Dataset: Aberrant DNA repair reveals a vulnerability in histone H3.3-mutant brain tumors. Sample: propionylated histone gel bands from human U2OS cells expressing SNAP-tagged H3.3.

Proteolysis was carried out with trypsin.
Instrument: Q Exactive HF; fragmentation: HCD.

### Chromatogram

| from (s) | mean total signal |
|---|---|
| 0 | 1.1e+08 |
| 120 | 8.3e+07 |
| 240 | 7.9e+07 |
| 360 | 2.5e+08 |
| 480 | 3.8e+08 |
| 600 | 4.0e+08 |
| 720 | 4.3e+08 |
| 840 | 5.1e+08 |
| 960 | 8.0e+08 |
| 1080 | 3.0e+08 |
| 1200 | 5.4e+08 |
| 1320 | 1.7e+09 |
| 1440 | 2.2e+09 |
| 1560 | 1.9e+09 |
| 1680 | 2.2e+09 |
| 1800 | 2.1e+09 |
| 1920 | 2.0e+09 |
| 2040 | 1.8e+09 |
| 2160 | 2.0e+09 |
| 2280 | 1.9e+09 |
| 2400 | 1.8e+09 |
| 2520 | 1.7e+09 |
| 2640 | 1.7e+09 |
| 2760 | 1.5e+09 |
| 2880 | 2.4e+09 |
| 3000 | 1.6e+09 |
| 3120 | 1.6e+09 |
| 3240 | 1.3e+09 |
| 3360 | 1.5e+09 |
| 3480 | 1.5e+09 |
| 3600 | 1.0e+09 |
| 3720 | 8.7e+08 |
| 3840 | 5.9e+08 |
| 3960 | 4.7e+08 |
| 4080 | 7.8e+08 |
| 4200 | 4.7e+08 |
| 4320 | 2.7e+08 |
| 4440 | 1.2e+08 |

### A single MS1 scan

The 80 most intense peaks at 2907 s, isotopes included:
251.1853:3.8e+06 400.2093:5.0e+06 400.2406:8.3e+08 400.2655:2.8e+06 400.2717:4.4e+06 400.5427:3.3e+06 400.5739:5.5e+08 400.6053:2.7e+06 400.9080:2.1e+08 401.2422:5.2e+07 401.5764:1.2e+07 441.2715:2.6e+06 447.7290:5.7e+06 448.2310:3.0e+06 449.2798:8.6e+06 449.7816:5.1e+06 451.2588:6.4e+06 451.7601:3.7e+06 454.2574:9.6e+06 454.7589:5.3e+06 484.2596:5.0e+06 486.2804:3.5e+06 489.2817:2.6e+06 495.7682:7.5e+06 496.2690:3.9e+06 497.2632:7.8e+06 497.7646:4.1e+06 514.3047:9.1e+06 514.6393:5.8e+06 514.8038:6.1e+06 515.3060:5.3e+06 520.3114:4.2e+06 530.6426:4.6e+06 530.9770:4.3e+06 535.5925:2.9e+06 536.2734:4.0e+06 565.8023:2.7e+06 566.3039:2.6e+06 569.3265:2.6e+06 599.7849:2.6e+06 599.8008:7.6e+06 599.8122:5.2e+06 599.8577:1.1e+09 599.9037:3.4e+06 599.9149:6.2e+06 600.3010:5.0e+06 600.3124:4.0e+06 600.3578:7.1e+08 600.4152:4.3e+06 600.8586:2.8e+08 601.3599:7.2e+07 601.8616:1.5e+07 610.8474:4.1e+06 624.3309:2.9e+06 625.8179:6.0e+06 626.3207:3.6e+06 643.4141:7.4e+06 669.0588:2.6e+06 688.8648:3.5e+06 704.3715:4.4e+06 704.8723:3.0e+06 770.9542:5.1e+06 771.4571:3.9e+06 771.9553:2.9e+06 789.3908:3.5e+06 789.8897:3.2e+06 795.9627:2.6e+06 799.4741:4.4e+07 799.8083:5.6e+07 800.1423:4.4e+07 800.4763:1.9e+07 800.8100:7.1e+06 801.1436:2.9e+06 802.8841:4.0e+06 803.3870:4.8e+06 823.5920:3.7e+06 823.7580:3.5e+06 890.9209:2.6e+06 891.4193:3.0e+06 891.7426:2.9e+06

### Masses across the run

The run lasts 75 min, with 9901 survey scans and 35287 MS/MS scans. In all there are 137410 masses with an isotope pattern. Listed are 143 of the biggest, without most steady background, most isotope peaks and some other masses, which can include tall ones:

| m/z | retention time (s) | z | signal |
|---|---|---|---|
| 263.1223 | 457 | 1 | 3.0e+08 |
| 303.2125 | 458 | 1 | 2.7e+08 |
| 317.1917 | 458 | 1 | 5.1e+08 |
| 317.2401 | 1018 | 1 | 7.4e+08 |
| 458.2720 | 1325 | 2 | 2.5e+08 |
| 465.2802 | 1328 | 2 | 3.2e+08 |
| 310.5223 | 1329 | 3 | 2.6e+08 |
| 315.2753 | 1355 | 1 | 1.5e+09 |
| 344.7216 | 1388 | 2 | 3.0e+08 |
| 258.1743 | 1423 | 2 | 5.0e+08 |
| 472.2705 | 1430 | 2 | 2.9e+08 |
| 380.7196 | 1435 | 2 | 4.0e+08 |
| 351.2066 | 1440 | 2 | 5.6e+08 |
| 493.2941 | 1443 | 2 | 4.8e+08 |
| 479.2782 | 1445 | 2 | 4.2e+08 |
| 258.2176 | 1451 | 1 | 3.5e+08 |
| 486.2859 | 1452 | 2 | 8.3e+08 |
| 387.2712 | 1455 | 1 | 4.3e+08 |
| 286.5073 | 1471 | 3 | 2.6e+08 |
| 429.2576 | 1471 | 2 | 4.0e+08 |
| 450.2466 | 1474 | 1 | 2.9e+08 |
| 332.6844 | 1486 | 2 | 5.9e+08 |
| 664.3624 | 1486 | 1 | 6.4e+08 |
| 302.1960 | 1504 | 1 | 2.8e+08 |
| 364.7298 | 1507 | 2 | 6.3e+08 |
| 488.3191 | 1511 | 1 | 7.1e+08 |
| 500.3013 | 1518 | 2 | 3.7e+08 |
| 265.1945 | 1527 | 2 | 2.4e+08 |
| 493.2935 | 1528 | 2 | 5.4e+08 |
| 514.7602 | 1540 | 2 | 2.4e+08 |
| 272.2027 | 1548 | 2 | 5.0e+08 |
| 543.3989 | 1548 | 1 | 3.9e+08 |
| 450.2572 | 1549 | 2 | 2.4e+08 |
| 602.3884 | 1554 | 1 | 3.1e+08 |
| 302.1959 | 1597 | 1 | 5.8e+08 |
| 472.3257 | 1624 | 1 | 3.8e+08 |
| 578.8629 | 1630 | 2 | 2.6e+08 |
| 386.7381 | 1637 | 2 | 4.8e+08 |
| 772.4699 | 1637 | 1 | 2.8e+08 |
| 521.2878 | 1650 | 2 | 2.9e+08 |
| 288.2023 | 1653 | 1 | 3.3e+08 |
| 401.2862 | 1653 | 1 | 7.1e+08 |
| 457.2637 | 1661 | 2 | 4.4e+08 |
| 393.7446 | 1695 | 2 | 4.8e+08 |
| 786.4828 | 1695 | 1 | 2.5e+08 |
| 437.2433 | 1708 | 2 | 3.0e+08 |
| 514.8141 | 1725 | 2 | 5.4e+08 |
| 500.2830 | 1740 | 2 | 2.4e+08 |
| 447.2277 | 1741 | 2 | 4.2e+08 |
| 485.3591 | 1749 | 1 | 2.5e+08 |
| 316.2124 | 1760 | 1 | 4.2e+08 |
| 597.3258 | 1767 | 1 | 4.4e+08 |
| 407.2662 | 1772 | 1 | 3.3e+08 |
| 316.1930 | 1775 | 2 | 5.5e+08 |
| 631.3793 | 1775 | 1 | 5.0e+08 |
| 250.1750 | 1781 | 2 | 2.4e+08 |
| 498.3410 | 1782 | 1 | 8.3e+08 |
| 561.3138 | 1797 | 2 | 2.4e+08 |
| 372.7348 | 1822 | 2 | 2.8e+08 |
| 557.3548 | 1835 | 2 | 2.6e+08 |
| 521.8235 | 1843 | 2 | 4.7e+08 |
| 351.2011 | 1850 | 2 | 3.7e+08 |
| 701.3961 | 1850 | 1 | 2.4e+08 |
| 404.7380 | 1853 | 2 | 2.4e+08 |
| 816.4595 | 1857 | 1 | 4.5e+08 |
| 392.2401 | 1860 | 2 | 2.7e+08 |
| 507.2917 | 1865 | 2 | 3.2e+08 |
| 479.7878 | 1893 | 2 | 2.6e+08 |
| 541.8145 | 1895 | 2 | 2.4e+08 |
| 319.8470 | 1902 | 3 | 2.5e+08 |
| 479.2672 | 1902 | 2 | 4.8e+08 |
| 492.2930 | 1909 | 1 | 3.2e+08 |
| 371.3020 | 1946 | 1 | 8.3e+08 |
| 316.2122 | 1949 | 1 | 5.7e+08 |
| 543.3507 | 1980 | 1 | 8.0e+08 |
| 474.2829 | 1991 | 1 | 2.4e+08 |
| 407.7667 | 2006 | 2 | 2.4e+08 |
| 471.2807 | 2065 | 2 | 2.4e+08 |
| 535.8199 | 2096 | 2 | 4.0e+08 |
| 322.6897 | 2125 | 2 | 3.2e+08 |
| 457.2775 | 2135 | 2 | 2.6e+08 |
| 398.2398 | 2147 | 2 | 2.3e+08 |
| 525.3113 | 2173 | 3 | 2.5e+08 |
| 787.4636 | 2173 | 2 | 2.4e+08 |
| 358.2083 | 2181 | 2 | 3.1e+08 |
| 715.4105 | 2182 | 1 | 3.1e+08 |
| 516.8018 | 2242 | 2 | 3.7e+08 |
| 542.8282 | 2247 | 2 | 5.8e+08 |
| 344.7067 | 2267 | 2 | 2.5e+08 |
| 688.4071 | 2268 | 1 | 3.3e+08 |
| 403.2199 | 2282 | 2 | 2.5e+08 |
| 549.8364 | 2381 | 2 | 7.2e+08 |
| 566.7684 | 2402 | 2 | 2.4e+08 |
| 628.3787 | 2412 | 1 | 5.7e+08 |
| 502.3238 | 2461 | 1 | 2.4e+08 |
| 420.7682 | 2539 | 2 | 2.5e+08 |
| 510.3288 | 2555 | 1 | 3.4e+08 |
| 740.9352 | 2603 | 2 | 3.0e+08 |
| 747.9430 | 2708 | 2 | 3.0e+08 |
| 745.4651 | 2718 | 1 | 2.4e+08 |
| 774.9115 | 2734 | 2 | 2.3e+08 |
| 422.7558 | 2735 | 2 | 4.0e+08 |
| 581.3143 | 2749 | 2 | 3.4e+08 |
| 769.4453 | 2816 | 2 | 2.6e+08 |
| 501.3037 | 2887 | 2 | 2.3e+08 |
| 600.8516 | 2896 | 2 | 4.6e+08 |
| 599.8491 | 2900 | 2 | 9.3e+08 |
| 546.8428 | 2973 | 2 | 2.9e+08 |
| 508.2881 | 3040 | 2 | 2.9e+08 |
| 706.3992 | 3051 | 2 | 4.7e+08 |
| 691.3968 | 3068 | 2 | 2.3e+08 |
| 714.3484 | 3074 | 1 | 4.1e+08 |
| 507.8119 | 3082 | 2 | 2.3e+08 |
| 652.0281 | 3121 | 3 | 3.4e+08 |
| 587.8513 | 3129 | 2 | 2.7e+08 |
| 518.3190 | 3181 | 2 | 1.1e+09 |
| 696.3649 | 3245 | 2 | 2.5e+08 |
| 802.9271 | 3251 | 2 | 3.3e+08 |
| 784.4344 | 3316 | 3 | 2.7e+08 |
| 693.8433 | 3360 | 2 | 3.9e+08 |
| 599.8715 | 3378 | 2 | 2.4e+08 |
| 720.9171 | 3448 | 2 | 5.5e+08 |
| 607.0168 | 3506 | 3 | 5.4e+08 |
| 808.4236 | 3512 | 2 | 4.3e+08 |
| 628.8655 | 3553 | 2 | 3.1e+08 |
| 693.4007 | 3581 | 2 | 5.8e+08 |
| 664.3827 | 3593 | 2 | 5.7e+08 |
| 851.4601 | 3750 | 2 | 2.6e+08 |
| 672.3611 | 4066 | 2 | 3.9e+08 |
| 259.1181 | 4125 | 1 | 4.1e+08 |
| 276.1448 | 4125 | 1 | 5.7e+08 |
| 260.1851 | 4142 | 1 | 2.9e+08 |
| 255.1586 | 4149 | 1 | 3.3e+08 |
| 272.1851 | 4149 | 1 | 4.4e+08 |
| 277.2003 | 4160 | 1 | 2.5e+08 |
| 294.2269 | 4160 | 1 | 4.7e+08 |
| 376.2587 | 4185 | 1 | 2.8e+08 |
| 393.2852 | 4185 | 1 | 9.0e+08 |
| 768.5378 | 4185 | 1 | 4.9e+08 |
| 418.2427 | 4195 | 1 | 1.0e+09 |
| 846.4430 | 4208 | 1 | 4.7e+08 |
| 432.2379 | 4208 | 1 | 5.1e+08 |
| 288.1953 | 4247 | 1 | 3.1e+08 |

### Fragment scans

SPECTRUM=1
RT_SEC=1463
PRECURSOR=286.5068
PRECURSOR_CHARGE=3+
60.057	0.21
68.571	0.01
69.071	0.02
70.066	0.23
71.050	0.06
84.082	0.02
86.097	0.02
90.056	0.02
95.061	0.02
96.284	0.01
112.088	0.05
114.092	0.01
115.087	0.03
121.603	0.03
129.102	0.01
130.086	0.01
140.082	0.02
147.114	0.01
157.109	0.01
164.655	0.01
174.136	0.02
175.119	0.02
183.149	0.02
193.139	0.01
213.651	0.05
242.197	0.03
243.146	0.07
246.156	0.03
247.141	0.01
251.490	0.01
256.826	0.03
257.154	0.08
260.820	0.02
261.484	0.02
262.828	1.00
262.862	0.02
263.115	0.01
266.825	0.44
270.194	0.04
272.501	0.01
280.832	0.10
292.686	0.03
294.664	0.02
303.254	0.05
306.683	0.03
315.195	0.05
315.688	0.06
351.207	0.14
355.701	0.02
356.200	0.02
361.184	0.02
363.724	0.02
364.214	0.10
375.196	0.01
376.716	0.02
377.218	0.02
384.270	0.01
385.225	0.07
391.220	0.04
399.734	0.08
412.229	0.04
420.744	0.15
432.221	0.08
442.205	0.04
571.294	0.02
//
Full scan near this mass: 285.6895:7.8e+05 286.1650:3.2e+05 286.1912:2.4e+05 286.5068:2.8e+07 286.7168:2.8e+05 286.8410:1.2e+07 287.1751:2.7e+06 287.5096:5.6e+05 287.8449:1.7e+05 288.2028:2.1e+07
Candidate: RLRGEAR
Posterior probability: 90%
Ions assigned: 86.10: immonium L/I, 112.09: immonium R-NH3, 157.11: y1-H2O, 175.12: y1, 213.65: b3++, 242.20: a2, 246.16: y2, 270.19: b2, 280.83: prec-NH3+++, 294.66: y5++, 306.68: b5++, 351.21: y6++, 375.20: y3, 432.22: y4, 571.29: y5-NH3

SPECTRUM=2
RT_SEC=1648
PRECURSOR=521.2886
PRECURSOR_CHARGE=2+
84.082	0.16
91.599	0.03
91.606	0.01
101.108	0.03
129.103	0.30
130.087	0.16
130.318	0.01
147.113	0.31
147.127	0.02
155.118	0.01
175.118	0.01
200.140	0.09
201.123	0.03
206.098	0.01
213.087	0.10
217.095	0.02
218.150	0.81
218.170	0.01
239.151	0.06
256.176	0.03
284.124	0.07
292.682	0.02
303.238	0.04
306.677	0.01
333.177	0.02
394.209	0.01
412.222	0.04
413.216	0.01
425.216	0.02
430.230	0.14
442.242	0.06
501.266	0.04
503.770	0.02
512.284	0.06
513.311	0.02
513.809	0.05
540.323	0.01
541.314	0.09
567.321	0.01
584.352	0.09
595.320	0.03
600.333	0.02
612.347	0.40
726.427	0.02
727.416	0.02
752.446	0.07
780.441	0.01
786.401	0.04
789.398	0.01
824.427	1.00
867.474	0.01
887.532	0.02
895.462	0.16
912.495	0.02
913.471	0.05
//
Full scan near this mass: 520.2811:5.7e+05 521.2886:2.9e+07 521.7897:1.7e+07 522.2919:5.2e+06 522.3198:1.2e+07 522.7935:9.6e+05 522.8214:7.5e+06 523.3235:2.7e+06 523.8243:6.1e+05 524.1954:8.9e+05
Candidate: VRGEVAPDAK
Posterior probability: 99%
Ions assigned: 84.08: immonium K-NH3, 101.11: immonium K, 129.10: y1-H2O, 130.09: y1-NH3, 147.11: y1, 200.14: y2-H2O, 201.12: y2-NH3, 213.09: internal-PD, 218.15: y2, 239.15: b2-NH3, 256.18: b2, 284.12: internal-APD, 306.68: b6++, 333.18: y3, 412.22: y4-H2O, 425.22: b4-NH3, 430.23: y4, 442.24: b4, 501.27: y5, 512.28: prec-H2O++, 541.31: b5, 584.35: a6, 595.32: b6-NH3, 600.33: y6, 612.35: b6, 786.40: y8, 824.43: b8, 867.47: a9, 895.46: b9

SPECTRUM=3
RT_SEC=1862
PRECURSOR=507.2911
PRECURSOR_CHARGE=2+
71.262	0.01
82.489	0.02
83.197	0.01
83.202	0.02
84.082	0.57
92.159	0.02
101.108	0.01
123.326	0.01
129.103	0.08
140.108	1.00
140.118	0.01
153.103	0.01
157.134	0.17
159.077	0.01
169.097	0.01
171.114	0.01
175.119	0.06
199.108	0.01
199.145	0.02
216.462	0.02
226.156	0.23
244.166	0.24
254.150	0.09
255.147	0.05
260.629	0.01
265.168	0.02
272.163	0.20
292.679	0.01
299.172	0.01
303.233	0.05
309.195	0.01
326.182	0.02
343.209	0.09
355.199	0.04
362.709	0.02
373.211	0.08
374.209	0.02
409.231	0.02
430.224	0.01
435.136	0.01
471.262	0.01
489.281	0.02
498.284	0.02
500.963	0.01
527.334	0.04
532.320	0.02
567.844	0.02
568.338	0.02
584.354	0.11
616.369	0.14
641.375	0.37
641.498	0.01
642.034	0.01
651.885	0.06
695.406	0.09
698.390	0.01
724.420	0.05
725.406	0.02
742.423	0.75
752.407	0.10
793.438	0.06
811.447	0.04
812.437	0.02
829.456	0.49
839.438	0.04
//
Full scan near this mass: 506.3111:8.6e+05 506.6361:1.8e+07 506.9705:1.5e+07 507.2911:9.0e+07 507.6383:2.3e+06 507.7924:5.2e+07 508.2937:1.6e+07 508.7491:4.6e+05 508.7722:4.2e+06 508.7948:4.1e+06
Candidate: K[Propionyl]STGGK[Propionyl]APR
Posterior probability: 90%
Ions assigned: 157.13: a1, 159.08: internal-TG, 169.10: internal-AP, 175.12: y1, 244.17: a2, 254.15: b2-H2O, 255.15: y2-NH3, 272.16: b2, 292.68: y5++, 299.17: internal-GGK[Propionyl], 326.18: y3-NH3, 343.21: y3, 355.20: b3-H2O, 362.71: b7-H2O++, 373.21: b3, 430.22: b4, 498.28: prec-H2O++, 527.33: y4, 584.35: y5, 641.38: y6, 724.42: y7-H2O, 725.41: y7-NH3, 742.42: b7, 811.45: y8-H2O, 812.44: y8-NH3, 829.46: y8

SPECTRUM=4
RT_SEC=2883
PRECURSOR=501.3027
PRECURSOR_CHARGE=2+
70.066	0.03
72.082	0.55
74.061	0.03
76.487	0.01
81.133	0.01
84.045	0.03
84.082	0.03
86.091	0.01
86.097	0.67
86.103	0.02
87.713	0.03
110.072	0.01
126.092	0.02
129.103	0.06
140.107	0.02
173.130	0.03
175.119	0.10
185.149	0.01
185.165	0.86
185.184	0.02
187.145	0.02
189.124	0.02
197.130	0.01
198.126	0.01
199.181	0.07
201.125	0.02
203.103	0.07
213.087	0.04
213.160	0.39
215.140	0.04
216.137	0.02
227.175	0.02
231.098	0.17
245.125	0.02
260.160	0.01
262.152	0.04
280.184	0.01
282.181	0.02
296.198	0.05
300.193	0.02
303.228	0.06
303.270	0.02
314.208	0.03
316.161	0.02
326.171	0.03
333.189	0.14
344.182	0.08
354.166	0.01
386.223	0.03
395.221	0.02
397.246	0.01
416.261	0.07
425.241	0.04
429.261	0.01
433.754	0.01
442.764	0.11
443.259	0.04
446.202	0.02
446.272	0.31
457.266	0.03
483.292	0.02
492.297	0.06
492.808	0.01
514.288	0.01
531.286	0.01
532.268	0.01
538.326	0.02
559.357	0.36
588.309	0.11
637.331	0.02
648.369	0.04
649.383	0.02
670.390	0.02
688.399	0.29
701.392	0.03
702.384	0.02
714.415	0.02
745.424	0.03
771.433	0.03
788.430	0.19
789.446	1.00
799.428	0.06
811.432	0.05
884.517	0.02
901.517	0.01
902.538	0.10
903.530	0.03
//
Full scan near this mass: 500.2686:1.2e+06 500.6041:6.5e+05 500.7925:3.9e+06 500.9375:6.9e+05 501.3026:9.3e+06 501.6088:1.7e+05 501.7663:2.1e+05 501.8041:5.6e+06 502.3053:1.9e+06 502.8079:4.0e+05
Candidate: VLTEIIASR
Posterior probability: 99%
Ions assigned: 72.08: immonium V, 74.06: immonium T, 84.05: immonium E-H2O, 86.10: immonium L/I, 175.12: y1, 185.17: a2, 187.15: internal-LT-CO, 197.13: internal-LT-H2O, 199.18: internal-II-CO, 203.10: internal-TE-CO, 213.09: internal-TE-H2O, 213.16: b2, 215.14: internal-LT, 227.18: internal-II, 231.10: internal-TE, 245.13: y2-NH3, 262.15: y2, 280.18: y5++, 296.20: b3-H2O, 314.21: b3, 316.16: y3-NH3, 326.17: internal-LTE-H2O, 333.19: y3, 344.18: internal-LTE, 386.22: y7-H2O++, 425.24: b4-H2O, 442.76: y8-H2O++, 443.26: y8-NH3++, 446.27: y4, 457.27: internal-LTEI, 492.30: prec-H2O++, 538.33: b5-H2O, 559.36: y5, 670.39: y6-H2O, 688.40: y6, 771.43: y7-H2O, 789.45: y7, 884.52: y8-H2O, 902.54: y8
Probable co-eluting peptide: VLSIGDGIAR, 2+, precursor 500.79. Ions: 300.19: b3, 416.26: y4, 531.29: y5, 588.31: y6, 701.39: y7, 788.43: y8, 901.52: y9

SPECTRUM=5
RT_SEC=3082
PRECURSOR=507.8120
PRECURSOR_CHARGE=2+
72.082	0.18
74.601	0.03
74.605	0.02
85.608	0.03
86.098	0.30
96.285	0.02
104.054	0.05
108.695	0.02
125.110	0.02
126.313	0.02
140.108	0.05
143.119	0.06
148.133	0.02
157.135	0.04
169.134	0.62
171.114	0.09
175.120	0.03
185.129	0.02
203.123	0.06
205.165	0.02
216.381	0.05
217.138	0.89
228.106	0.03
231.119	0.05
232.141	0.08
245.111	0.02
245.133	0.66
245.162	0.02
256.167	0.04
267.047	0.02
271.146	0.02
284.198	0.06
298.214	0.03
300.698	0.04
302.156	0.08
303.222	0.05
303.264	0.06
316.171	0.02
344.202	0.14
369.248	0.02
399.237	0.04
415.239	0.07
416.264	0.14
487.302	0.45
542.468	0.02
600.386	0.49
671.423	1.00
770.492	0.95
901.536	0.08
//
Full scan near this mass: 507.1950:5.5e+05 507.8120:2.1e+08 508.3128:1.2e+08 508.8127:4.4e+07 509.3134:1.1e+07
Candidate: LMVALAK[Propionyl]GR
Posterior probability: 90%
Ions assigned: 72.08: immonium V, 86.10: immonium L/I, 104.05: immonium M, 143.12: internal-VA-CO, 157.14: internal-AL-CO, 171.11: internal-VA, 175.12: y1, 185.13: internal-AL, 203.12: internal-MV-CO, 217.14: a2, 231.12: internal-MV, 232.14: y2, 245.13: b2, 256.17: internal-AK[Propionyl], 284.20: internal-VAL, 300.70: y5++, 302.16: internal-MVA, 344.20: b3, 399.24: y3-NH3, 415.24: b4, 416.26: y3, 487.30: y4, 600.39: y5, 671.42: y6, 770.49: y7, 901.54: y8

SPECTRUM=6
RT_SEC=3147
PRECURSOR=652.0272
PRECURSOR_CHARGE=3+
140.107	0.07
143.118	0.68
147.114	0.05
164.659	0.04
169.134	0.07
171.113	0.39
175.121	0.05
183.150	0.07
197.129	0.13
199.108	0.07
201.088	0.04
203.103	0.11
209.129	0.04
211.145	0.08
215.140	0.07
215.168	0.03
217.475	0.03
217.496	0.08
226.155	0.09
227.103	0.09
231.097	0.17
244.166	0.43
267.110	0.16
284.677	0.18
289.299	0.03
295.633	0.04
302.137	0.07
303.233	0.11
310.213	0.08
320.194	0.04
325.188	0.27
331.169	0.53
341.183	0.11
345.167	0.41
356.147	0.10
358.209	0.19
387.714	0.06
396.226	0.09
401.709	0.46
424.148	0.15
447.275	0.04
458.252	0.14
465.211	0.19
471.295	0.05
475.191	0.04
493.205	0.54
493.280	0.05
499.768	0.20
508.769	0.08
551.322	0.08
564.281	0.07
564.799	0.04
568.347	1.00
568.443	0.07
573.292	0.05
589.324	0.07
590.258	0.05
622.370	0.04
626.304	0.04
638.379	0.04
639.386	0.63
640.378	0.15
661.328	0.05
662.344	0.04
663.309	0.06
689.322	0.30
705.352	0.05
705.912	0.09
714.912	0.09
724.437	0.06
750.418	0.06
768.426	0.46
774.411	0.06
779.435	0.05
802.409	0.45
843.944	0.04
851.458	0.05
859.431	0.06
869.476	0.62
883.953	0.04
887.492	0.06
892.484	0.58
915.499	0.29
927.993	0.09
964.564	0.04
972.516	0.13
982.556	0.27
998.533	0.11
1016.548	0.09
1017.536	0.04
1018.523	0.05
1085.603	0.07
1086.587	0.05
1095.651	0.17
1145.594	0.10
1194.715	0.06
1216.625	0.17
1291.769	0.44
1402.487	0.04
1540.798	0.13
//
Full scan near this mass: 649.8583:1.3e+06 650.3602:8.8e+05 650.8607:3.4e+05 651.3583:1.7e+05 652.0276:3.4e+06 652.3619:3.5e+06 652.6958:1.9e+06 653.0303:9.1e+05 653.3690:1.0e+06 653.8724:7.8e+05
Candidate: VAPEEHPVLLTEAPLNPK
Posterior probability: 99%
Ions assigned: 143.12: a2, 147.11: y1, 169.13: internal-PV-CO, 171.11: b2, 183.15: internal-PL-CO, 197.13: internal-PV, 199.11: internal-PE-CO, 201.09: internal-EA, 203.10: internal-TE-CO, 211.15: internal-PL, 215.14: internal-LT, 226.16: y2-H2O, 227.10: internal-PE, 231.10: internal-TE, 244.17: y2, 267.11: internal-EH, 284.68: y5++, 302.14: internal-TEA, 310.21: internal-PVL, 320.19: y6++, 325.19: internal-PLN, 341.18: y3-NH3, 356.15: internal-PEE, 358.21: y3, 396.23: internal-APLN, 447.28: internal-HPVL, 471.30: y4, 493.21: internal-PEEH, 551.32: y5-NH3, 568.35: y5, 590.26: internal-PEEHP, 639.39: y6, 663.31: b6, 689.32: internal-PEEHPV, 705.91: y13-H2O++, 714.91: y13++, 750.42: y7-H2O, 768.43: y7, 779.44: y14++, 851.46: y8-H2O, 859.43: b8, 869.48: y8, 892.48: y16++, 927.99: y17++, 972.52: b9, 982.56: y9, 1085.60: b10, 1095.65: y10, 1194.72: y11, 1291.77: y12

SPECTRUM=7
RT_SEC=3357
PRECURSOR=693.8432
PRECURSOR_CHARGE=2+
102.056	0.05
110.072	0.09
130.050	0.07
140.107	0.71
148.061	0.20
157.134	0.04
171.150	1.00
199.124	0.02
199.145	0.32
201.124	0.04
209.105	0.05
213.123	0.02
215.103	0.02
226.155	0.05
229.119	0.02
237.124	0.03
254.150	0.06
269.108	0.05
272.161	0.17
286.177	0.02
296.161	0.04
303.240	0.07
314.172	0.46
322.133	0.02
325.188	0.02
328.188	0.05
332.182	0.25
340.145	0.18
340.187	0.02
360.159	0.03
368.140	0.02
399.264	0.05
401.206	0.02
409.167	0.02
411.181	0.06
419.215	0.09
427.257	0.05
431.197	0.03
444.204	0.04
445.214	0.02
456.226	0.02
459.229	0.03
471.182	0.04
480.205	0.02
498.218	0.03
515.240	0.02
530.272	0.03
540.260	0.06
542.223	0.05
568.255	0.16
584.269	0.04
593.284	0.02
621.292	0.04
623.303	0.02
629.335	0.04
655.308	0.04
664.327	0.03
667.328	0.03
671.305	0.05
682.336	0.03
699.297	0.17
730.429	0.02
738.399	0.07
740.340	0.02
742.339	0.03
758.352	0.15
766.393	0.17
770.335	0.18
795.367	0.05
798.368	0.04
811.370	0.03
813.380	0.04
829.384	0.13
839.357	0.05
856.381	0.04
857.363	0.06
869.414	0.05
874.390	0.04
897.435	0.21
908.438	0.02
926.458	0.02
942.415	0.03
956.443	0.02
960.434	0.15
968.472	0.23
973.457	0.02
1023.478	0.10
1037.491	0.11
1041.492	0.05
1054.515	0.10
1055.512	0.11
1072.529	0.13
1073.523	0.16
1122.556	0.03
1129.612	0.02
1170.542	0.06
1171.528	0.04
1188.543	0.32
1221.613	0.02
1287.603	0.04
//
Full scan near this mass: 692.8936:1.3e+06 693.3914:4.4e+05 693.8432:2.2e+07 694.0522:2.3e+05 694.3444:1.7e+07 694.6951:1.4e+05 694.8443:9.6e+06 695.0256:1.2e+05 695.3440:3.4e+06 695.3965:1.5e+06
Candidate: VVDLMAHMASK[Propionyl]E
Posterior probability: 90%
Ions assigned: 102.06: immonium E, 110.07: immonium H, 130.05: y1-H2O, 148.06: y1, 171.15: a2, 199.15: b2, 201.12: internal-DL-CO, 209.11: internal-AH, 215.10: internal-VD, 229.12: internal-DL, 254.15: internal-SK[Propionyl]-H2O, 269.11: internal-HM, 272.16: internal-SK[Propionyl], 286.18: a3, 296.16: b3-H2O, 314.17: b3, 328.19: internal-VDL, 332.18: y2, 340.15: internal-MAH, 360.16: internal-DLM, 399.26: a4, 401.21: y3-H2O, 411.18: internal-AHMA, 419.22: y3, 427.26: b4, 431.20: internal-DLMA, 459.23: internal-VDLM, 471.18: internal-MAHM, 621.29: y5, 629.34: b6, 738.40: a7, 740.34: y6-H2O, 758.35: y6, 766.39: b7, 829.38: y7, 897.44: b8, 942.42: y8-H2O, 960.43: y8, 968.47: b9, 1037.49: b10-H2O, 1055.51: b10, 1073.52: y9, 1170.54: y10-H2O, 1188.54: y10, 1221.61: b11-H2O, 1287.60: y11

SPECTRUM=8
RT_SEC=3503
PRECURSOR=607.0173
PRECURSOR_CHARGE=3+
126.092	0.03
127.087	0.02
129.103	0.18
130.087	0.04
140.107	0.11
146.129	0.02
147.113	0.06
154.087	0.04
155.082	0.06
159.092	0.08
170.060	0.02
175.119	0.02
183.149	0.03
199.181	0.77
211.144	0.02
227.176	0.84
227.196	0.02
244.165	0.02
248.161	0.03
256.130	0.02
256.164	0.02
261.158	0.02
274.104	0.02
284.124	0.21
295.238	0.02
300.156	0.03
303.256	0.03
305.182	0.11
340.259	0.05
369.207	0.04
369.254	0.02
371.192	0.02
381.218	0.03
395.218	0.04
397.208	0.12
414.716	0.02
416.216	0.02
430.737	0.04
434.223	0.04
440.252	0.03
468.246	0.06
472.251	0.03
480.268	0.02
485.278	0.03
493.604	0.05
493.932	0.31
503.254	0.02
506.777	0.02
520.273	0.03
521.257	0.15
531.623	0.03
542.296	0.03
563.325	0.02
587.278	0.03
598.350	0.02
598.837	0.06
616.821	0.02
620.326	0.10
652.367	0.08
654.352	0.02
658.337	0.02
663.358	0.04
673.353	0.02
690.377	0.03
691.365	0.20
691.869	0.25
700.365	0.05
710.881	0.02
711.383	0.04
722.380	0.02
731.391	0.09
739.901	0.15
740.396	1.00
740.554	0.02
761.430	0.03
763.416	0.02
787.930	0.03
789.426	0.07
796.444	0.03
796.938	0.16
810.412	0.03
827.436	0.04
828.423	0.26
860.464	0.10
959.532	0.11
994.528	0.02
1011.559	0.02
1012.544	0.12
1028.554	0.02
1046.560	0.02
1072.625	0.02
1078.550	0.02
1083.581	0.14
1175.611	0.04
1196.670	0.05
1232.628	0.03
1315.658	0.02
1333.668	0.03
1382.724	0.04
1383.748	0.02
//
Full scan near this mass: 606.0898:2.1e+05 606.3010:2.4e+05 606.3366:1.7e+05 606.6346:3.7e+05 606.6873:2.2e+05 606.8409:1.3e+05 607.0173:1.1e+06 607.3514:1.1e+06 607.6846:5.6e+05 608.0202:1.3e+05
Candidate: LLLPGELAK[Propionyl]HAVSEGTK
Posterior probability: 90%
Ions assigned: 127.09: internal-PG-CO, 129.10: y1-H2O, 130.09: y1-NH3, 147.11: y1, 155.08: internal-PG, 183.15: internal-LP-CO, 199.18: a2, 211.14: internal-LP, 227.18: b2, 248.16: y2, 256.16: internal-AK[Propionyl], 274.10: internal-SEG, 284.12: internal-PGE, 300.16: internal-GEL, 305.18: y3, 340.26: b3, 371.19: internal-GELA, 397.21: internal-LPGE, 414.72: y8++, 416.22: y4-H2O, 434.22: y4, 468.25: internal-PGELA, 493.93: y14+++, 506.78: y9++, 521.26: y5, 531.62: y15+++, 542.30: y10++, 598.84: y11++, 620.33: y6, 652.37: internal-PGELAK[Propionyl], 654.35: y12-H2O++, 663.36: y12++, 673.35: y7-H2O, 691.37: y7, 691.87: y13++, 731.39: y14-H2O++, 740.40: y14++, 787.93: y15-H2O++, 796.94: y15++, 810.41: y8-H2O, 828.42: y8, 994.53: y9-H2O, 1012.54: y9, 1083.58: y10, 1196.67: y11, 1382.72: y13

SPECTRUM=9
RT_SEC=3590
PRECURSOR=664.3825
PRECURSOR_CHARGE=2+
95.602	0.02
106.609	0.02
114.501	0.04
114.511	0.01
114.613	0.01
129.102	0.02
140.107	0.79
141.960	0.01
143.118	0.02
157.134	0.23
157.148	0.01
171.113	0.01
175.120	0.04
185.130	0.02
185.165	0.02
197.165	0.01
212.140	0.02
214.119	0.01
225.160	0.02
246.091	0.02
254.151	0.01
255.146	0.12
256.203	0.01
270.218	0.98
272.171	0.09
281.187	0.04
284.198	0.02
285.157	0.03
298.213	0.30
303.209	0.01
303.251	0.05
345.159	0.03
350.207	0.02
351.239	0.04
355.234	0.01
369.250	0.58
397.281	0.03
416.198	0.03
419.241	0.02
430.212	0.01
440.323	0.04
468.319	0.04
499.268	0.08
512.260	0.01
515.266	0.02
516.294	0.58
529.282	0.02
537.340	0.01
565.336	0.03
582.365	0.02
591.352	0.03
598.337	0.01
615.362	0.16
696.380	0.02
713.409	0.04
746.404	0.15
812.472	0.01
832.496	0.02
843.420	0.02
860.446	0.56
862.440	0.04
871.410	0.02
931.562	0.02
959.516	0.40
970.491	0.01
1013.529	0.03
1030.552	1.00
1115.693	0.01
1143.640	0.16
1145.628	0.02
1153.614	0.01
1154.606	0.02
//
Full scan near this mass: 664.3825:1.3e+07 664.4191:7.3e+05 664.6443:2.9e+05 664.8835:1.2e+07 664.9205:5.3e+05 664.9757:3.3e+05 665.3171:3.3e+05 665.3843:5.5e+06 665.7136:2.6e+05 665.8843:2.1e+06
Candidate: K[Propionyl]LAVNMVPFPR
Posterior probability: 85%
Ions assigned: 143.12: internal-AV-CO, 157.13: a1, 171.11: internal-AV, 175.12: y1, 185.13: internal-LA, 214.12: internal-VN, 246.09: internal-NM, 255.15: y2-NH3, 270.22: a2, 272.17: y2, 281.19: b2-NH3, 284.20: internal-LAV, 285.16: internal-AVN, 298.21: b2, 345.16: internal-VNM, 351.24: b3-H2O, 369.25: b3, 416.20: internal-AVNM, 419.24: y3, 440.32: a4, 468.32: b4, 499.27: y4-NH3, 516.29: y4, 565.34: b5-NH3, 582.37: b5, 598.34: y5-NH3, 615.36: y5, 696.38: b6-NH3, 713.41: b6, 746.40: y6, 812.47: b7, 843.42: y7-NH3, 860.45: y7, 959.52: y8, 1013.53: y9-NH3, 1030.55: y9, 1143.64: y10

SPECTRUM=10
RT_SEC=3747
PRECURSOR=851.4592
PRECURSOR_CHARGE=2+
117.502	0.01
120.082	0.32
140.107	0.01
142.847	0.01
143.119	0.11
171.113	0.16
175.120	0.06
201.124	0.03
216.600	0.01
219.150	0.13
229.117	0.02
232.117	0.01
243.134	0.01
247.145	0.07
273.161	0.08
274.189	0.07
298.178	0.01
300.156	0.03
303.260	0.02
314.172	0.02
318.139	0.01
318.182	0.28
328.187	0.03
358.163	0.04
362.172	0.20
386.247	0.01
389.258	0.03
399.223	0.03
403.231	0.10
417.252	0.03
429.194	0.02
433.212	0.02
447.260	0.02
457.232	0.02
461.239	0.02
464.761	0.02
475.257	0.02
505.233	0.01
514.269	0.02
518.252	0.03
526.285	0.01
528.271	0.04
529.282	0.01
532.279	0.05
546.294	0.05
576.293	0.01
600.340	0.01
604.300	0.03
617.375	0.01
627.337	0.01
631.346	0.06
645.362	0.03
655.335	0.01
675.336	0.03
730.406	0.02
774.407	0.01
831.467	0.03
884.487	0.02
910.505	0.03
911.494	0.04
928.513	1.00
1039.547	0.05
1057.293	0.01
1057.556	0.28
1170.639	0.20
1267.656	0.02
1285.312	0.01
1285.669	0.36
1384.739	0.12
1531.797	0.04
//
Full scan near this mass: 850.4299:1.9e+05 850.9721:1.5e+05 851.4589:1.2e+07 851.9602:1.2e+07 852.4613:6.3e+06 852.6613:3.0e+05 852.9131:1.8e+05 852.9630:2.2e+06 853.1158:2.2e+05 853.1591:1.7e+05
Candidate: AVFVDLEPTVIDEVR
Posterior probability: 99%
Ions assigned: 120.08: immonium F, 143.12: a2, 171.11: b2, 175.12: y1, 201.12: internal-TV, 219.15: internal-VF-CO, 229.12: internal-DL, 243.13: internal-LE, 247.15: internal-VF, 274.19: y2, 298.18: internal-PTV, 318.18: b3, 328.19: internal-VDL, 358.16: internal-DLE, 362.17: internal-FVD, 389.26: a4, 403.23: y3, 417.25: b4, 457.23: internal-VDLE, 461.24: internal-VFVD, 464.76: y8++, 475.26: internal-FVDL, 514.27: b5-H2O, 529.28: y9++, 532.28: b5, 631.35: y5, 645.36: b6, 655.34: internal-PTVIDE, 730.41: y6, 774.41: b7, 831.47: y7, 910.51: y8-H2O, 911.49: y8-NH3, 928.51: y8, 1039.55: y9-H2O, 1057.56: y9, 1170.64: y10, 1267.66: y11-H2O, 1285.67: y11, 1384.74: y12, 1531.80: y13

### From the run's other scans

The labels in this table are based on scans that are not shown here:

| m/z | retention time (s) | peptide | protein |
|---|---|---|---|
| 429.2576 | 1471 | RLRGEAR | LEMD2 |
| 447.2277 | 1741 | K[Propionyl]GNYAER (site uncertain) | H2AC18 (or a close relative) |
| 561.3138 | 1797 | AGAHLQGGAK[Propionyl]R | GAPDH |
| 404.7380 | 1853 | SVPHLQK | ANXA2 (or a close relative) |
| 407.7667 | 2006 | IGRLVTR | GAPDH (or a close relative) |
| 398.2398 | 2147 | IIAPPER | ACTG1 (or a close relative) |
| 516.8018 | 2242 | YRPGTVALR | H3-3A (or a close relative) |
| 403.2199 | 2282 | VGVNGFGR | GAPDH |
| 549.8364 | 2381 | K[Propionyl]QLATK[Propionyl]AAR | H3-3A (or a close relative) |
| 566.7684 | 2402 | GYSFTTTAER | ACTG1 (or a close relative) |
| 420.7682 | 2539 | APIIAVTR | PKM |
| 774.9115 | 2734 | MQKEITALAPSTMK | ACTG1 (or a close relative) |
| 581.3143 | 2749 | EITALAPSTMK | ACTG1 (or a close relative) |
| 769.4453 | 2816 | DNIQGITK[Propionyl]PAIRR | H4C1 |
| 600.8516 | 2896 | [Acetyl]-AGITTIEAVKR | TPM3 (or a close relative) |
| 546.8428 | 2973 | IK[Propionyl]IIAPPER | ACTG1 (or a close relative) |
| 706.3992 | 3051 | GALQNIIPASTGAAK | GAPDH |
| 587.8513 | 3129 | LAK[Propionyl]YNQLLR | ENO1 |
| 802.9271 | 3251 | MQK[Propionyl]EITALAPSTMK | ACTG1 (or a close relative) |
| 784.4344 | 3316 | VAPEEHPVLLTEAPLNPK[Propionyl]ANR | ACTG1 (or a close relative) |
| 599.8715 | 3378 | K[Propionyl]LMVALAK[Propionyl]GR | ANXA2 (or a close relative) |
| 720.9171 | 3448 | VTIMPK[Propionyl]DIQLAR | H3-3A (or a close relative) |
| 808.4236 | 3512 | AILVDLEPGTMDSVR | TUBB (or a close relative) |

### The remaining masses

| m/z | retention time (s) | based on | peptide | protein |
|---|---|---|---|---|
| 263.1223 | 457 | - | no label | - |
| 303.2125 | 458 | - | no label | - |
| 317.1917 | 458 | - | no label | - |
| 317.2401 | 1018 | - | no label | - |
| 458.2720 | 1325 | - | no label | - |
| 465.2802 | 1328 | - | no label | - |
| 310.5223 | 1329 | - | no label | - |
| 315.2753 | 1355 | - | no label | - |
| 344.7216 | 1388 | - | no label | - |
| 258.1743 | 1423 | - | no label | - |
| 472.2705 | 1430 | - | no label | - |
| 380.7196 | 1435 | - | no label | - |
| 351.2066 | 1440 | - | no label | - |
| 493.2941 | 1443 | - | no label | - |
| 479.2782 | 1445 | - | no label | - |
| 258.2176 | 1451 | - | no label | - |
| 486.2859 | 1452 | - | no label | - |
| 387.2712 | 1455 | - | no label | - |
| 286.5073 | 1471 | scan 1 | RLRGEAR | LEMD2 |
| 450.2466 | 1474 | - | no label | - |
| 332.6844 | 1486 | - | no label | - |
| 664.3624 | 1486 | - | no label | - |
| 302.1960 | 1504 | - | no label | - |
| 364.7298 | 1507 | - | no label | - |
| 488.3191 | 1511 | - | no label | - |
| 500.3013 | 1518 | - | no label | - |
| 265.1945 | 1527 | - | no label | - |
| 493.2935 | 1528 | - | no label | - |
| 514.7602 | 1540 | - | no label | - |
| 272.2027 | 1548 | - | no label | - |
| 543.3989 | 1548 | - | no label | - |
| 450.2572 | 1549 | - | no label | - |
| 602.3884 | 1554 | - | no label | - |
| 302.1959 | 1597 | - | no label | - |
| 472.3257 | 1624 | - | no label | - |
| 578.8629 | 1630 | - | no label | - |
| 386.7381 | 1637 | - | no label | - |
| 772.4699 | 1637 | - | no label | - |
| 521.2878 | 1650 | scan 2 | VRGEVAPDAK | LGALS1 |
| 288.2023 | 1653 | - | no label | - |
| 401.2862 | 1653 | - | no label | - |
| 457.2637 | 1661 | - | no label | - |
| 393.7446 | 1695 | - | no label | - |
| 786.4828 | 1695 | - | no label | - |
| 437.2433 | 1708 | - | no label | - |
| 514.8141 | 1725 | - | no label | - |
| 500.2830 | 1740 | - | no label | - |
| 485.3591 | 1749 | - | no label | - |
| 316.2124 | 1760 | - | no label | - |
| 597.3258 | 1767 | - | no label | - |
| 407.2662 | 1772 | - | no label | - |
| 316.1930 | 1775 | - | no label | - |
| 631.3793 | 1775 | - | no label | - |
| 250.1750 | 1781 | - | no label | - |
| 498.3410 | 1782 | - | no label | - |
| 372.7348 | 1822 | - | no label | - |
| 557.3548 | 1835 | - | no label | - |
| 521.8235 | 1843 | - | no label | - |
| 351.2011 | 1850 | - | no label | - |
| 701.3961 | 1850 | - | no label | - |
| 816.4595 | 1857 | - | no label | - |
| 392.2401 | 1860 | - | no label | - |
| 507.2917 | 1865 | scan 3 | K[Propionyl]STGGK[Propionyl]APR | H3-3A (or a close relative) |
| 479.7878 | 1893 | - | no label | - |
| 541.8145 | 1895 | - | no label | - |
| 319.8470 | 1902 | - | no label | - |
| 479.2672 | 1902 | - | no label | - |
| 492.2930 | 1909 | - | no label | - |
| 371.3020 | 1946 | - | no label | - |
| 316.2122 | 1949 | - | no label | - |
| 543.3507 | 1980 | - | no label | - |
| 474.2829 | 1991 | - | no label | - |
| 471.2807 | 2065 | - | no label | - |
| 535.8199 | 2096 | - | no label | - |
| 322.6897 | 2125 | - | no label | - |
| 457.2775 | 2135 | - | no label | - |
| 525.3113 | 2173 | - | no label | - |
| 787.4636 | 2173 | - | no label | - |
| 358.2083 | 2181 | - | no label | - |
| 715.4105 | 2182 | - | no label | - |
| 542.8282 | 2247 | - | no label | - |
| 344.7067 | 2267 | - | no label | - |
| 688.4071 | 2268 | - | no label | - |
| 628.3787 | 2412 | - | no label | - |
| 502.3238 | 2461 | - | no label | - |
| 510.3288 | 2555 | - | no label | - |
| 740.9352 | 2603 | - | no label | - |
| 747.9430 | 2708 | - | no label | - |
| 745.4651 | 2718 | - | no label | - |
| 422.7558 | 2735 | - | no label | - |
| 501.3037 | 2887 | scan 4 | VLTEIIASR | ANXA5 |
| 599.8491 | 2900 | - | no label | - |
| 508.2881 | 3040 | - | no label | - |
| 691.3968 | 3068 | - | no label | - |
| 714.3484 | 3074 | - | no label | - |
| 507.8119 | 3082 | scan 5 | LMVALAK[Propionyl]GR | ANXA2 (or a close relative) |
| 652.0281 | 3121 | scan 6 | VAPEEHPVLLTEAPLNPK | ACTG1 (or a close relative) |
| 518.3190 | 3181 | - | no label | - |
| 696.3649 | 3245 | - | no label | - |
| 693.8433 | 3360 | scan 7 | VVDLMAHMASK[Propionyl]E | GAPDH |
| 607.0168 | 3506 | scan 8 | LLLPGELAK[Propionyl]HAVSEGTK | H2BC5 (or a close relative) |
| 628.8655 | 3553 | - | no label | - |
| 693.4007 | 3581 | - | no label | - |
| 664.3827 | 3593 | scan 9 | K[Propionyl]LAVNMVPFPR | TUBB (or a close relative) |
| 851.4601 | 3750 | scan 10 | AVFVDLEPTVIDEVR | TUBA1A (or a close relative) |
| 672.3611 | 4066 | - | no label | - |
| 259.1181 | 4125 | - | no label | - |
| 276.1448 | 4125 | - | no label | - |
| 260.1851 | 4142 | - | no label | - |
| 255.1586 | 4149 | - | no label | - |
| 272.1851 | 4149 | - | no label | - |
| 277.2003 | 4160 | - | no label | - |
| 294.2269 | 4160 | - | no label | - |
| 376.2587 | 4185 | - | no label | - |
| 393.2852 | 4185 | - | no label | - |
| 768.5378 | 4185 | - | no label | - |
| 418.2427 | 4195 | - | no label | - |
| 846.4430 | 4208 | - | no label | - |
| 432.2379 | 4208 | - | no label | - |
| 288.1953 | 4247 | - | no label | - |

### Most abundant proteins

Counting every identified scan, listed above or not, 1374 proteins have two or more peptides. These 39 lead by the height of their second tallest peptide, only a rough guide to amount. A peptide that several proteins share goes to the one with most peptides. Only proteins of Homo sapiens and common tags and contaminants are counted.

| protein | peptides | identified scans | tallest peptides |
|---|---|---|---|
| Actin, cytoplasmic 2 (ACTG1, P63261) (or a close relative) | 46 | 280 | 1.1e+09 6.8e+08 4.2e+08 |
| Histone H2B type 1-D (H2BC5, P58876) | 26 | 75 | 6.7e+08 5.7e+08 5.4e+08 |
| Histone H3.3 (H3-3A, P84243) | 25 | 106 | 7.2e+08 5.5e+08 3.7e+08 |
| Tubulin beta chain (TUBB, P07437) | 24 | 81 | 5.7e+08 5.0e+08 4.3e+08 |
| Glyceraldehyde-3-phosphate dehydrogenase (GAPDH, P04406) | 36 | 140 | 4.7e+08 3.9e+08 2.5e+08 |
| Annexin A2 (ANXA2, P07355) | 59 | 166 | 2.4e+08 2.4e+08 2.3e+08 |
| Histone H4 (H4C1, P62805) | 20 | 73 | 2.6e+08 2.3e+08 1.6e+08 |
| Histone H1.4 (H1-4, P10412) | 65 | 183 | 2.8e+08 2.2e+08 2.2e+08 |
| Alpha-enolase (ENO1, P06733) | 50 | 128 | 2.7e+08 1.9e+08 1.9e+08 |
| Vimentin (VIM, P08670) | 63 | 155 | 2.9e+08 1.8e+08 1.7e+08 |
| Tubulin alpha-1A chain (TUBA1A, Q71U36) (or a close relative) | 22 | 114 | 2.6e+08 1.6e+08 8.6e+07 |
| Elongation factor 1-alpha 1 (EEF1A1, P68104) (or a close relative) | 34 | 111 | 5.4e+08 1.6e+08 1.4e+08 |
| Pyruvate kinase PKM (PKM, P14618) | 42 | 88 | 2.5e+08 1.5e+08 1.4e+08 |
| Histone H2A type 1-D (H2AC7, P20671) (or a close relative) | 20 | 96 | 1.0e+09 1.4e+08 1.3e+08 |
| Albumin (ALB, P02769, Bos taurus), a common contaminant | 29 | 57 | 1.5e+08 1.3e+08 6.5e+07 |
| Peptidyl-prolyl cis-trans isomerase A (PPIA, P62937) | 17 | 53 | 2.7e+08 1.3e+08 1.0e+08 |
| Heterogeneous nuclear ribonucleoproteins C1/C2 (HNRNPC, P07910) | 24 | 49 | 1.9e+08 1.3e+08 1.0e+08 |
| Large ribosomal subunit protein uL4 (RPL4, P36578) | 64 | 130 | 1.2e+08 1.1e+08 7.1e+07 |
| Heterogeneous nuclear ribonucleoproteins A2/B1 (HNRNPA2B1, P22626) | 24 | 63 | 2.0e+08 1.1e+08 1.0e+08 |
| Small ribosomal subunit protein eS6 (RPS6, P62753) | 28 | 52 | 1.2e+08 1.1e+08 2.7e+07 |
| Protein disulfide-isomerase A6 (PDIA6, Q15084) | 28 | 52 | 1.7e+08 1.0e+08 8.4e+07 |
| Galectin-1 (LGALS1, P09382) | 7 | 12 | 2.9e+08 1.0e+08 3.7e+07 |
| Annexin A5 (ANXA5, P08758) | 30 | 51 | 2.3e+08 9.0e+07 6.9e+07 |
| Small ribosomal subunit protein uS11 (RPS14, P62263) | 12 | 19 | 8.9e+07 7.9e+07 1.4e+07 |
| Tropomyosin alpha-1 chain (TPM1, P09493) | 34 | 53 | 1.0e+08 7.8e+07 5.1e+07 |
| ATP synthase F(1) complex subunit alpha, mitochondrial (ATP5F1A, P25705) | 37 | 67 | 1.5e+08 7.5e+07 6.8e+07 |
| Eukaryotic initiation factor 4A-I (EIF4A1, P60842) | 21 | 60 | 2.0e+08 7.5e+07 5.0e+07 |
| Isoform 2 of Tropomyosin alpha-3 chain (TPM3, P06753-2) | 15 | 25 | 4.6e+08 7.5e+07 3.1e+07 |
| Histone H1.2 (H1-2, P16403) | 34 | 89 | 8.5e+07 7.2e+07 7.1e+07 |
| Nucleophosmin (NPM1, P06748) | 30 | 79 | 8.5e+07 7.2e+07 6.5e+07 |
| L-lactate dehydrogenase A chain (LDHA, P00338) | 21 | 45 | 1.1e+08 7.1e+07 6.4e+07 |
| Stathmin (STMN1, P16949) | 22 | 55 | 9.6e+07 7.0e+07 3.8e+07 |
| Annexin A1 (ANXA1, P04083) | 36 | 63 | 7.9e+07 6.8e+07 6.1e+07 |
| L-lactate dehydrogenase B chain (LDHB, P07195) | 19 | 34 | 1.2e+08 6.7e+07 4.6e+07 |
| Elongation factor 1-delta (EEF1D, P29692) | 23 | 50 | 7.4e+07 6.6e+07 6.3e+07 |
| Bifunctional phosphoribosylaminoimidazole carboxylase/phosphoribosylaminoimidazole succinocarboxamide synthetase (PAICS, P22234) | 23 | 43 | 8.1e+07 6.6e+07 2.5e+07 |
| 10 kDa heat shock protein, mitochondrial (HSPE1, P61604) | 15 | 24 | 6.6e+07 6.3e+07 2.9e+07 |
| Large ribosomal subunit protein eL6 (RPL6, Q02878) | 24 | 46 | 9.6e+07 5.8e+07 4.2e+07 |
| Fructose-bisphosphate aldolase A (ALDOA, P04075) | 23 | 44 | 1.2e+08 5.8e+07 4.8e+07 |